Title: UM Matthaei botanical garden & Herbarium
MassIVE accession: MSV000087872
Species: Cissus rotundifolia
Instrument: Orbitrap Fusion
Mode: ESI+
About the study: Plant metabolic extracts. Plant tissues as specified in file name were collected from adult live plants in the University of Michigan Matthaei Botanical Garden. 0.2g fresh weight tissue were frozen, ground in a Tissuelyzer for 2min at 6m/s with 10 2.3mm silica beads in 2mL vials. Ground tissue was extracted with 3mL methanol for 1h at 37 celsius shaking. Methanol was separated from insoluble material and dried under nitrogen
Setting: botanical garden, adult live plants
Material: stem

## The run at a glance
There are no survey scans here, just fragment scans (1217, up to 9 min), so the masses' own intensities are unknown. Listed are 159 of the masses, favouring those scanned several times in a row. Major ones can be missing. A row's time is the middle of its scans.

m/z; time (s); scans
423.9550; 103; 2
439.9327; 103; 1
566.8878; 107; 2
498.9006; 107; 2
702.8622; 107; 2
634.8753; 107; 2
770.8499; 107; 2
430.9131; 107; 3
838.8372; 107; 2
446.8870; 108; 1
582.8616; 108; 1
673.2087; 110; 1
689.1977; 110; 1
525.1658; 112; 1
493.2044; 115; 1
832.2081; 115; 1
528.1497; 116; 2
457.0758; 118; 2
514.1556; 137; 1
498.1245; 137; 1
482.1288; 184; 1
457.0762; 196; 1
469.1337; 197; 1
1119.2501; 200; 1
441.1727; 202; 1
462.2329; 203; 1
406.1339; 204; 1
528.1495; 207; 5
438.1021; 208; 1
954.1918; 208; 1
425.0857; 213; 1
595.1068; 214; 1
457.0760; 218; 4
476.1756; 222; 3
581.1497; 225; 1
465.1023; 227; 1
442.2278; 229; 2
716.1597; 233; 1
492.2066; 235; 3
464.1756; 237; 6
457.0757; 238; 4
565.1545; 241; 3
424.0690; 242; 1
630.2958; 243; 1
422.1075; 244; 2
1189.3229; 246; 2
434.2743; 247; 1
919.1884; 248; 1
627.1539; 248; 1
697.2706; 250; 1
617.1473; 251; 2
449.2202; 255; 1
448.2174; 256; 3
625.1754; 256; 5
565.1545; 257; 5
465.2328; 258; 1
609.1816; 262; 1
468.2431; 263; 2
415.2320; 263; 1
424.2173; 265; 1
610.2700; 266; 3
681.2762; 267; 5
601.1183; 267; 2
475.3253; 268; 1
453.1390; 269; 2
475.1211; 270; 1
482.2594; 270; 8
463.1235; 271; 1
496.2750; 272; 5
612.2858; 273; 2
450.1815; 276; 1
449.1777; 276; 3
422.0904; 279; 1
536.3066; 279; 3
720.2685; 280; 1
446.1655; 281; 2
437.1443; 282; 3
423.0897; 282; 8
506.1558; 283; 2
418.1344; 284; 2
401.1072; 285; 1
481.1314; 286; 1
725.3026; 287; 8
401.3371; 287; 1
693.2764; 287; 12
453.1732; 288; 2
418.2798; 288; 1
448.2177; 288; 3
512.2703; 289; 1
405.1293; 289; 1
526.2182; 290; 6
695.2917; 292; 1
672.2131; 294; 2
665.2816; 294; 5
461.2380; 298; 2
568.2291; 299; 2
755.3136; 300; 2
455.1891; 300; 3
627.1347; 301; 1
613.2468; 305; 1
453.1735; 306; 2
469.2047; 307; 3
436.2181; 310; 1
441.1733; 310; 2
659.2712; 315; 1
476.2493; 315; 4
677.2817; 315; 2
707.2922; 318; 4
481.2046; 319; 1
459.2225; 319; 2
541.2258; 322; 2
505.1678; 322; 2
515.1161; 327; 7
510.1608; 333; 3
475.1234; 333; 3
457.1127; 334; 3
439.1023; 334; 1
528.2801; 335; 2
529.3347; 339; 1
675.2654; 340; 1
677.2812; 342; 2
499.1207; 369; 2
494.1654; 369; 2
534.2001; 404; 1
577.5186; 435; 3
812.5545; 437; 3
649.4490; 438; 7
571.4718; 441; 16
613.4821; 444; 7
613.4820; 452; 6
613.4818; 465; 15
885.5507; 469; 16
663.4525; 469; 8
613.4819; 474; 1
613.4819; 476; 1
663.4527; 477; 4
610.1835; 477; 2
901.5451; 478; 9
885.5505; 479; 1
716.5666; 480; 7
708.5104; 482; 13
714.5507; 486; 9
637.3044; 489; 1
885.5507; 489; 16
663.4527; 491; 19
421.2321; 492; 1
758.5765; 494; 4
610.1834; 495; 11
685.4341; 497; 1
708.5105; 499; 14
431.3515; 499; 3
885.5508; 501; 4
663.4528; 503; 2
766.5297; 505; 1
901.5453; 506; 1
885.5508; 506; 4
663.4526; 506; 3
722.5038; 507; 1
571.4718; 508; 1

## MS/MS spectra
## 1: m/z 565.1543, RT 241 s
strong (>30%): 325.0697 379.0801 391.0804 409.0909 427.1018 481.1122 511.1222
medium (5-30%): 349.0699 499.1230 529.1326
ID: Neutral formula C26H28O14 ([M+H]+); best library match Isoschaftoside, SMILES C1(O)COC(c2c(O)c(C3OC(CO)C(O)C(O)C3O)c3oc(-c4ccc(O)cc4)cc(=O)c3c2O)C(O)C1O. The isomer Schaftoside (O=c1cc(-c2ccc(O)cc2)oc2c(C3OCC(O)C(O)C3O)c(O)c(C3OC(CO)C(O)C(O)C3O)c(O)c12) fits about as well.

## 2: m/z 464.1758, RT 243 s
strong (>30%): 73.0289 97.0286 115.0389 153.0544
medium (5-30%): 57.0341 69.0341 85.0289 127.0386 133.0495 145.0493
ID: Fragment formulas: 153.0544 C8H9O3+, 133.0495 C5H9O4+, 115.0389 C5H7O3+, 97.0286 C5H5O2+, 85.0289 C4H5O2+, 73.0289 C3H5O2+. Gaultherin, C19H26O12, [M+NH4]+, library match (level 2). SMILES COC(=O)c1ccccc1OC1OC(COC2OCC(O)C(O)C2O)C(O)C(O)C1O Stereochemistry is not determined.

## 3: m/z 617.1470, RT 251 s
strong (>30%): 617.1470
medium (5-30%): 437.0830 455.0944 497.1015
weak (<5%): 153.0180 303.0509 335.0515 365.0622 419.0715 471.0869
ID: Losses: C6H10O5 (an anhydrohexose) to 455.0944, C6H12O6 (a hexose) to 437.0830. Formula C27H30O15, ion [M+Na]+. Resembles Saponarin (O=c1cc(-c2ccc(O)cc2)oc2cc(OC3OC(CO)C(O)C(O)C3O)c(C3OC(CO)C(O)C(O)C3O)c(O)c12) but not peak for peak; possibly an isomer.

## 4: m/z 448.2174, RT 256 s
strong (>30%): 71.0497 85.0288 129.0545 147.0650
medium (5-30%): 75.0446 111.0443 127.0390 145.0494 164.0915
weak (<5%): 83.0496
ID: Peaks explained: 164.0915 C6H14NO4+, 147.0650 C6H11O4+, 145.0494 C6H9O4+, 129.0545 C6H9O3+, 85.0288 C4H5O2+, 71.0497 C4H7O+. Tentatively CC1OC(OC2C(O)C(CO)OC(OCCc3ccccc3)C2O)C(O)C(O)C1O or a related isomer (C20H30O10, [M+NH4]+). Estimated probability 0.52.

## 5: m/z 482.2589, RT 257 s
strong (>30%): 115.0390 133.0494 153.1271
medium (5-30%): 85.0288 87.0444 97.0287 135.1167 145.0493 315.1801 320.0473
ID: Likely formula C21H36O11 ([M+NH4]+, ion C21H40NO11+). Estimated probability 0.99.

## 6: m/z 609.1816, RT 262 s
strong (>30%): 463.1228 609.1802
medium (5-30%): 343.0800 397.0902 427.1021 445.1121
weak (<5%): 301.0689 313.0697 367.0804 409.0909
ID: Assigned product ions: 463.1228 C22H23O11+, 445.1121 C22H21O10+, 427.1021 C22H19O9+, 367.0804 C20H15O7+, 343.0800 C18H15O7+, 313.0697 C17H13O6+. Tentatively COc1cc(-c2cc(=O)c3c(O)c(C4OC(CO)C(O)C(O)C4OC4OC(C)C(O)C(O)C4O)c(O)cc3o2)ccc1O or a related isomer (C28H32O15, [M+H]+). Estimated probability 0.52.

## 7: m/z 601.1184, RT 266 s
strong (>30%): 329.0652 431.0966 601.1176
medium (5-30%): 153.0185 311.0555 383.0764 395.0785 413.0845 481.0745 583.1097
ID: Fragments: 431.0966 C21H19O10+, 329.0652 C17H13O7+, 311.0555 C17H11O6+, 153.0185 C7H5O4+. Tentatively O=C(OC1C(c2c(O)cc(O)c3c(=O)cc(-c4ccc(O)c(O)c4)oc23)OC(CO)C(O)C1O)c1cc(O)c(O)c(O)c1 or a related isomer (C28H24O15, [M+H]+). Estimated probability 0.52.
Ranked candidates for C28H24O15 [M+H]+: O=C(OC1C(c2c(O)cc(O)c3c(=O)cc(-c4ccc(O)c(O)c4)oc23)OC(CO)C(O)C1O)c1cc(O)c(O)c(O)c1: 0.31; 2''-O-Galloylisoorientin, O=C(OC1C(c2c(O)cc3oc(-c4ccc(O)c(O)c4)cc(=O)c3c2O)OC(CO)C(O)C1O)c1cc(O)c(O)c(O)c1: 0.05; something else: 0.64

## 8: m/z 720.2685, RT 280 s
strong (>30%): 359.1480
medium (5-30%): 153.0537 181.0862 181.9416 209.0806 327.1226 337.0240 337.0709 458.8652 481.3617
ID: Tentatively CC=C1C(OC2OC(CO)C(O)C(O)C2O)OC=C(C(=O)OC)C1CC(=O)OCCc1ccc(O)c(OC2OC(CO)C(O)C(O)C2O)c1 or a related isomer (C31H42O18, [M+NH4]+). This scan alone may not settle the call. Estimated probability 0.51.
Ranked candidates for C31H42O18 [M+NH4]+: CC=C1C(OC2OC(CO)C(O)C(O)C2O)OC=C(C(=O)OC)C1CC(=O)OCCc1ccc(O)c(OC2OC(CO)C(O)C(O)C2O)c1: 0.22; CC=C1C(OC2OC(CO)C(O)C(O)C2O)OC=C(C(=O)OC)C1CC(=O)OCCc1ccc(OC2OC(CO)C(O)C(O)C2O)c(O)c1: 0.11; something else: 0.67

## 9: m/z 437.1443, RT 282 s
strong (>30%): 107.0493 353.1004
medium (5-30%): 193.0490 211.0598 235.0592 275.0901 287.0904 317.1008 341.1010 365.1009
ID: Fragments: 341.1010 C19H17O6+, 317.1008 C17H17O6+, 287.0904 C16H15O5+, 235.0592 C12H11O5+, 211.0598 C10H11O5+, 107.0493 C7H7O+. Likely Nothofagin, O=C(CCc1ccc(O)cc1)c1c(O)cc(O)c(C2OC(CO)C(O)C(O)C2O)c1O or a close isomer (C21H24O10, [M+H]+). Estimated probability 0.74.
Ranked candidates for C21H24O10 [M+H]+: Nothofagin, O=C(CCc1ccc(O)cc1)c1c(O)cc(O)c(C2OC(CO)C(O)C(O)C2O)c1O: 0.47; Phloridzin, O=C(CCc1ccc(O)cc1)c1c(O)cc(O)cc1OC1OC(CO)C(O)C(O)C1O: 0.03; something else: 0.50

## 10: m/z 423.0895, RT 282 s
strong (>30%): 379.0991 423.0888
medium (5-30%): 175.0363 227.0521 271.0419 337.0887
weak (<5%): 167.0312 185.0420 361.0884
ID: Assigned product ions: 379.0991 C16H20NaO9+, 337.0887 C14H18NaO8+, 271.0419 C9H12NaO8+, 227.0521 C8H12NaO6+. Likely formula C17H20O11 ([M+Na]+, ion C17H20NaO11+). Estimated probability 0.99.
Ranked candidates for C17H20O11 [M+Na]+: COC(=O)c1ccccc1OC1OC(COC(=O)CC(=O)O)C(O)C(O)C1O (in silico): 0.21; something else: 0.79

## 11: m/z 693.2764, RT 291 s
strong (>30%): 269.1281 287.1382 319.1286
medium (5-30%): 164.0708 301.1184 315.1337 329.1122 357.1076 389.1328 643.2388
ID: Assigned product ions: 319.1286 C16H19N2O5+, 287.1382 C16H19N2O3+, 269.1281 C16H17N2O2+. Likely formula C35H40N4O11 ([M+H]+, ion C35H41N4O11+). Estimated probability 0.78.

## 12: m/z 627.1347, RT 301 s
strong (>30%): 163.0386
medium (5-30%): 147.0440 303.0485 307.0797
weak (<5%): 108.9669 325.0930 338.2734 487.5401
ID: Fragment formulas: 163.0386 C9H7O3+, 147.0440 C9H7O2+. Tentatively O=C(C=Cc1ccc(O)c(O)c1)OCC1OC(Oc2ccc(-c3oc4cc(O)cc(O)c4c(=O)c3O)cc2O)C(O)C(O)C1O or a related isomer (C30H26O15, [M+H]+). Estimated probability 0.52.

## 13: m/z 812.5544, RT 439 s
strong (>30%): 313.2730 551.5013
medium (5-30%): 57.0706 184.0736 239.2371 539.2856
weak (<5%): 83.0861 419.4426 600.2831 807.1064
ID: Peaks explained: 551.5013 C35H67O4+, 313.2730 C19H37O3+, 239.2371 C16H31O+, 83.0861 C6H11+, 57.0706 C4H9+. The fragments point to sulfoquinovosyldiacylglycerol: SQDG 16:0_16:0, C41H78O12S, [M+NH4]+.

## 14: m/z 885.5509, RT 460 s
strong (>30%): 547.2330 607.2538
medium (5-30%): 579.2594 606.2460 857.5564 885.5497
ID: Fragments: 607.2538 C35H35N4O6+, 547.2330 C33H31N4O4+. Tentatively Pheophytin-b, C=Cc1c(C)c2cc3nc(c4c5[nH]c(cc6nc(cc1[nH]2)C(C=O)=C6CC)c(C)c5C(=O)C4C(=O)OC)C(CCC(=O)OCC=C(C)CCCC(C)CCCC(C)CCCC(C)C)C3C or a related isomer (C55H72N4O6, [M+H]+). Estimated probability 0.67.

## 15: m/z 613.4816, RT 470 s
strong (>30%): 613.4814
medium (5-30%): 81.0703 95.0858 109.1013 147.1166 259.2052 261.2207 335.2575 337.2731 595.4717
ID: Fragments: 337.2731 C21H37O3+, 335.2575 C21H35O3+, 261.2207 C18H29O+, 109.1013 C8H13+, 95.0858 C7H11+, 81.0703 C6H9+. Likely formula C39H64O5 ([M+H]+, ion C39H65O5+). Estimated probability 0.98. Likely class: Glycerolipids.

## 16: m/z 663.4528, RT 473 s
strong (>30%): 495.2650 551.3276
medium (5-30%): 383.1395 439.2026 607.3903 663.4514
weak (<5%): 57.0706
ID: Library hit: Tris(2,4-di-tert-butylphenyl)phosphate; C42H63O4P; [M+H]+; CC(C)(C)c1ccc(OP(=O)(Oc2ccc(C(C)(C)C)cc2C(C)(C)C)Oc2ccc(C(C)(C)C)cc2C(C)(C)C)c(C(C)(C)C)c1.

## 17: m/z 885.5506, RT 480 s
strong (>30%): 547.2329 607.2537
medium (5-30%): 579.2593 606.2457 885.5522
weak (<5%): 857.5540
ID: Fragments: 607.2537 C35H35N4O6+, 579.2593 C34H35N4O5+, 547.2329 C33H31N4O4+. Tentatively Pheophytin-b, C=Cc1c(C)c2cc3nc(c4c5[nH]c(cc6nc(cc1[nH]2)C(C=O)=C6CC)c(C)c5C(=O)C4C(=O)OC)C(CCC(=O)OCC=C(C)CCCC(C)CCCC(C)CCCC(C)C)C3C or a related isomer (C55H72N4O6, [M+H]+). Estimated probability 0.67.

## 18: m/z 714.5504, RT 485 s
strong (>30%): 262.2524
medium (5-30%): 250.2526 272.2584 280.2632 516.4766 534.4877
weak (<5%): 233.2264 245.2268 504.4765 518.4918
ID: A weak lead: HexCer 34:2;O3, C40H75NO9, [M+H]+. Estimated probability 0.63.

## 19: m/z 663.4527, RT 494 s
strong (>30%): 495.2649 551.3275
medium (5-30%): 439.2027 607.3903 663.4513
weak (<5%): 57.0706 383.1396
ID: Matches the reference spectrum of Tris(2,4-di-tert-butylphenyl)phosphate. Formula C42H63O4P, ion [M+H]+, structure CC(C)(C)c1ccc(OP(=O)(Oc2ccc(C(C)(C)C)cc2C(C)(C)C)Oc2ccc(C(C)(C)C)cc2C(C)(C)C)c(C(C)(C)C)c1.

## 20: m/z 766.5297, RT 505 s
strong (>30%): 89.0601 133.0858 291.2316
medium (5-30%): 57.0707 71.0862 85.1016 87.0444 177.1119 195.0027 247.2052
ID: Fragment formulas: 291.2316 C19H31O2+, 133.0858 C6H13O3+, 89.0601 C4H9O2+, 87.0444 C4H7O2+. Tentatively CCCCCCCCCc1ccc(OCCOCCOCCOCCOCCOCCOCCOCCOCCOCCOCCOCCO)cc1 or a related isomer (C39H72O13, [M+NH4]+). Estimated probability 0.52.
Ranked candidates for C39H72O13 [M+NH4]+: CCCCCCCCCc1ccc(OCCOCCOCCOCCOCCOCCOCCOCCOCCOCCOCCOCCO)cc1: 0.33; CCCCCCC(C)(C)c1ccc(OCCOCCOCCOCCOCCOCCOCCOCCOCCOCCOCCOCCO)cc1: 0.04; something else: 0.63

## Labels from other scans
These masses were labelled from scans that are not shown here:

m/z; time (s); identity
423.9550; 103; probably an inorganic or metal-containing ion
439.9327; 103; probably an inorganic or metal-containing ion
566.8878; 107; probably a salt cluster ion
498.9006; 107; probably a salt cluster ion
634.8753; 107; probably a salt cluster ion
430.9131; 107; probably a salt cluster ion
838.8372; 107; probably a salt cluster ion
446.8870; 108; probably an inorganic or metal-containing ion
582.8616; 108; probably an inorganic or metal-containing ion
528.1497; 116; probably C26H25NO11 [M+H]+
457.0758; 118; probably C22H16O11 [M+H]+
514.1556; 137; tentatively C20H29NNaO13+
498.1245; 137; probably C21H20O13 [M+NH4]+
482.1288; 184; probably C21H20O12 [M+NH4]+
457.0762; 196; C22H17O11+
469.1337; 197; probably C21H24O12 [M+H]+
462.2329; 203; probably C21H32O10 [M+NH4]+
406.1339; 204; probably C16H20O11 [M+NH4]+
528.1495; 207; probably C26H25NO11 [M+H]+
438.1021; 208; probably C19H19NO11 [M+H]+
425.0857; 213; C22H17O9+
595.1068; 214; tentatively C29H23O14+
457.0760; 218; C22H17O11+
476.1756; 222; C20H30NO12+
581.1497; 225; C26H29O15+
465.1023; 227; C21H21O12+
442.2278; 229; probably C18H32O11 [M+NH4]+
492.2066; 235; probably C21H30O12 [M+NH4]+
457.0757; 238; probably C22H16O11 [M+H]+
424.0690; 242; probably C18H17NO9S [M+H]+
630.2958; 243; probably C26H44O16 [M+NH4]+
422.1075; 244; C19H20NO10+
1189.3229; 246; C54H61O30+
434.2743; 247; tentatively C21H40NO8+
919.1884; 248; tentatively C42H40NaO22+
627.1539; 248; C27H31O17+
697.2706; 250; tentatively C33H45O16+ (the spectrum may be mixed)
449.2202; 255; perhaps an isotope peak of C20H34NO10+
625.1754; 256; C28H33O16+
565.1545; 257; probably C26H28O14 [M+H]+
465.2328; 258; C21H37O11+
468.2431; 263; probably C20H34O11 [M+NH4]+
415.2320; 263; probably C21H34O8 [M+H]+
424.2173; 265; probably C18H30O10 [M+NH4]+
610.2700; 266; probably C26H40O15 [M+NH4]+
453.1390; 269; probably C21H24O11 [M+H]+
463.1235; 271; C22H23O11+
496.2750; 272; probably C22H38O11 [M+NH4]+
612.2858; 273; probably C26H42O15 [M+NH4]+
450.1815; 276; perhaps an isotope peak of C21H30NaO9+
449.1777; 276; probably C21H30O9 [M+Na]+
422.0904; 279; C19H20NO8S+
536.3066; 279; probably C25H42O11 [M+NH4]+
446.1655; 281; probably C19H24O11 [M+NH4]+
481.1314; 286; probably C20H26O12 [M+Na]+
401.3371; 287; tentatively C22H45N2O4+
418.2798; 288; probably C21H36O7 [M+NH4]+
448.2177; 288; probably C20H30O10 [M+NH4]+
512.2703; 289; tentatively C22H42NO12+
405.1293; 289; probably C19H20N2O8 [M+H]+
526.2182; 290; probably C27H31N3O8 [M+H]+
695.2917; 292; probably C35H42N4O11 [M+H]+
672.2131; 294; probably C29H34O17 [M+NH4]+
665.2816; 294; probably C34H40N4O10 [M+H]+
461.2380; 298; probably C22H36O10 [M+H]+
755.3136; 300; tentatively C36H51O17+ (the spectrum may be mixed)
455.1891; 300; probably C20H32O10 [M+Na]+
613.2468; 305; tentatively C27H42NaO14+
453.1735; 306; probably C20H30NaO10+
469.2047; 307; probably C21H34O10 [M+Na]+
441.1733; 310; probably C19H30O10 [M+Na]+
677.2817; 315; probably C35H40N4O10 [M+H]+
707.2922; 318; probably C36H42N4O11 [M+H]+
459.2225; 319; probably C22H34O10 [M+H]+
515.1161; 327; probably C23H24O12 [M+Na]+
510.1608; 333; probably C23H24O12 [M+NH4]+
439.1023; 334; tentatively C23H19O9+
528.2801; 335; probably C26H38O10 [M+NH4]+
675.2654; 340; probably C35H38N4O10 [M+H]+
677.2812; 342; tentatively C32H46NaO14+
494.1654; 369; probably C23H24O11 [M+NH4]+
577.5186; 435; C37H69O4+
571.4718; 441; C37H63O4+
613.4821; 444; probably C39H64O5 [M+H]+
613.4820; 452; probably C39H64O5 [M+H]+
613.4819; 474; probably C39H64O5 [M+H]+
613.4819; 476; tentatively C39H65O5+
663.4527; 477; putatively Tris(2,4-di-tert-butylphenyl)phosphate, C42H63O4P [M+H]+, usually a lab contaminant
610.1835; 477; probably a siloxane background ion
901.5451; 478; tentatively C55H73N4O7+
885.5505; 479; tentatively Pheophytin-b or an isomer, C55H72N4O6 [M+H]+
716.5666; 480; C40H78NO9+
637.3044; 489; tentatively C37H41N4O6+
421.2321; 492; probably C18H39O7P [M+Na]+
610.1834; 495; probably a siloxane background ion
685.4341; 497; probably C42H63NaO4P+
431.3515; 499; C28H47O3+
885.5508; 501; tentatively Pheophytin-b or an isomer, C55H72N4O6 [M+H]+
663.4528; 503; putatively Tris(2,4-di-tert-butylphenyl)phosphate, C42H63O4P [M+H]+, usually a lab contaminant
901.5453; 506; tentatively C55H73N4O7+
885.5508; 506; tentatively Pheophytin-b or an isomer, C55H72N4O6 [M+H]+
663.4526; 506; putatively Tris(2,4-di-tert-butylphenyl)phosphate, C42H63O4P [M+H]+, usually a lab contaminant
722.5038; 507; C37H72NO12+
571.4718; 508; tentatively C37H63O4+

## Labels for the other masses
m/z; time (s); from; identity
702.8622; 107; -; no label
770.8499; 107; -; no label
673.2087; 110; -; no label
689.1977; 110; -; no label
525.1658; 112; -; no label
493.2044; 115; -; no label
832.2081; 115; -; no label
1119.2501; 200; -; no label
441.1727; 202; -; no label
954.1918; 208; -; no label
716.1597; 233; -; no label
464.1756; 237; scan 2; putatively Gaultherin or an isomer, C19H26O12 [M+NH4]+
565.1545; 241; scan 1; putatively Isoschaftoside or an isomer, C26H28O14 [M+H]+
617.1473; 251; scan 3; tentatively Saponarin or an isomer, C27H30O15 [M+Na]+
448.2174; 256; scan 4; tentatively CC1OC(OC2C(O)C(CO)OC(OCCc3ccccc3)C2O)C(O)C(O)C1O or an isomer, C20H30O10 [M+NH4]+
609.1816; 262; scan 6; tentatively COc1cc(-c2cc(=O)c3c(O)c(C4OC(CO)C(O)C(O)C4OC4OC(C)C(O)C(O)C4O)c(O)cc3o2)ccc1O or an isomer, C28H32O15 [M+H]+
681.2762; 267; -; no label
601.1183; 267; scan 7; tentatively O=C(OC1C(c2c(O)cc(O)c3c(=O)cc(-c4ccc(O)c(O)c4)oc23)OC(CO)C(O)C1O)c1cc(O)c(O)c(O)c1 or an isomer, C28H24O15 [M+H]+
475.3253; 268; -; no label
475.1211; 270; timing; probably [M+Na]+ of the molecule that gives 453.1390 (C21H24O11)
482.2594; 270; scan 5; probably C21H36O11 [M+NH4]+
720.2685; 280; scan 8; tentatively CC=C1C(OC2OC(CO)C(O)C(O)C2O)OC=C(C(=O)OC)C1CC(=O)OCCc1ccc(O)c(OC2OC(CO)C(O)C(O)C2O)c1 or an isomer, C31H42O18 [M+NH4]+
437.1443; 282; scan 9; likely Nothofagin or an isomer, C21H24O10 [M+H]+
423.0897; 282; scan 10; probably C17H20O11 [M+Na]+
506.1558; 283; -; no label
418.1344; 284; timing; probably [M+NH4]+ of the molecule that gives 423.0897 (C17H20O11)
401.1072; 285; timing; probably [M+H]+ of the molecule that gives 423.0897 (C17H20O11)
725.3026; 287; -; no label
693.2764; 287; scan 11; probably C35H40N4O11 [M+H]+
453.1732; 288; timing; probably [M+Na]+ of the molecule that gives 448.2177 (C20H30O10)
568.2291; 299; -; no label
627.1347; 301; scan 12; tentatively O=C(C=Cc1ccc(O)c(O)c1)OCC1OC(Oc2ccc(-c3oc4cc(O)cc(O)c4c(=O)c3O)cc2O)C(O)C(O)C1O or an isomer, C30H26O15 [M+H]+
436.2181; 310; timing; probably [M+NH4]+ of the molecule that gives 441.1733 (C19H30O10)
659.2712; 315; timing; probably [M+H-H2O]+ of the molecule that gives 677.2817 (C35H40N4O10)
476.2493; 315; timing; probably [M+NH4]+ of the molecule that gives 459.2225 (C22H34O10)
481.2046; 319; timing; probably [M+Na]+ of the molecule that gives 459.2225 (C22H34O10)
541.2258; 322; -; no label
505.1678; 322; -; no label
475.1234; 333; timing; probably [M+H-H2O]+ of the molecule that gives 510.1608 (C23H24O12)
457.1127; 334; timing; probably [M+H-2H2O]+ of the molecule that gives 510.1608 (C23H24O12)
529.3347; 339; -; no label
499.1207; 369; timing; probably [M+Na]+ of the molecule that gives 494.1654 (C23H24O11)
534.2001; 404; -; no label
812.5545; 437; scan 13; SQDG 16:0_16:0, C41H78O12S [M+NH4]+
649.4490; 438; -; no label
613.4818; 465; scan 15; probably C39H64O5 [M+H]+
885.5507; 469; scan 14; tentatively Pheophytin-b or an isomer, C55H72N4O6 [M+H]+
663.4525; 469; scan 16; putatively Tris(2,4-di-tert-butylphenyl)phosphate, C42H63O4P [M+H]+, usually a lab contaminant
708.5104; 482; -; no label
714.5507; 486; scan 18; tentatively HexCer 34:2;O3, C40H75NO9 [M+H]+
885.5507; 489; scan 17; tentatively Pheophytin-b or an isomer, C55H72N4O6 [M+H]+
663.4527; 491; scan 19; putatively Tris(2,4-di-tert-butylphenyl)phosphate, C42H63O4P [M+H]+, usually a lab contaminant
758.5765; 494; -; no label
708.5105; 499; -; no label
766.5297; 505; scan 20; tentatively CCCCCCCCCc1ccc(OCCOCCOCCOCCOCCOCCOCCOCCOCCOCCOCCOCCO)cc1 or an isomer, C39H72O13 [M+NH4]+, usually a lab contaminant

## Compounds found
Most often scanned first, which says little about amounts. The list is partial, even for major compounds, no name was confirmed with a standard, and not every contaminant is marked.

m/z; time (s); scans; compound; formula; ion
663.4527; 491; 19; putatively Tris(2,4-di-tert-butylphenyl)phosphate, usually a lab contaminant; C42H63O4P; [M+H]+
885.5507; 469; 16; tentatively Pheophytin-b or an isomer; C55H72N4O6; [M+H]+
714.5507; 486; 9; tentatively HexCer 34:2;O3; C40H75NO9; [M+H]+
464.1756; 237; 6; putatively Gaultherin or an isomer; C19H26O12; [M+NH4]+
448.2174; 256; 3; tentatively CC1OC(OC2C(O)C(CO)OC(OCCc3ccccc3)C2O)C(O)C(O)C1O or an isomer; C20H30O10; [M+NH4]+
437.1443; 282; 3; likely Nothofagin or an isomer; C21H24O10; [M+H]+
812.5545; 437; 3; SQDG 16:0_16:0; C41H78O12S; [M+NH4]+
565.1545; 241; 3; putatively Isoschaftoside or an isomer; C26H28O14; [M+H]+
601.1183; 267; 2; tentatively O=C(OC1C(c2c(O)cc(O)c3c(=O)cc(-c4ccc(O)c(O)c4)oc23)OC(CO)C(O)C1O)c1cc(O)c(O)c(O)c1 or an isomer; C28H24O15; [M+H]+
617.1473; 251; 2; tentatively Saponarin or an isomer; C27H30O15; [M+Na]+
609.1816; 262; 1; tentatively COc1cc(-c2cc(=O)c3c(O)c(C4OC(CO)C(O)C(O)C4OC4OC(C)C(O)C(O)C4O)c(O)cc3o2)ccc1O or an isomer; C28H32O15; [M+H]+
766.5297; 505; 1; tentatively CCCCCCCCCc1ccc(OCCOCCOCCOCCOCCOCCOCCOCCOCCOCCOCCOCCO)cc1 or an isomer, usually a lab contaminant; C39H72O13; [M+NH4]+
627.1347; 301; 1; tentatively O=C(C=Cc1ccc(O)c(O)c1)OCC1OC(Oc2ccc(-c3oc4cc(O)cc(O)c4c(=O)c3O)cc2O)C(O)C(O)C1O or an isomer; C30H26O15; [M+H]+
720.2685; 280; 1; tentatively CC=C1C(OC2OC(CO)C(O)C(O)C2O)OC=C(C(=O)OC)C1CC(=O)OCCc1ccc(O)c(OC2OC(CO)C(O)C(O)C2O)c1 or an isomer; C31H42O18; [M+NH4]+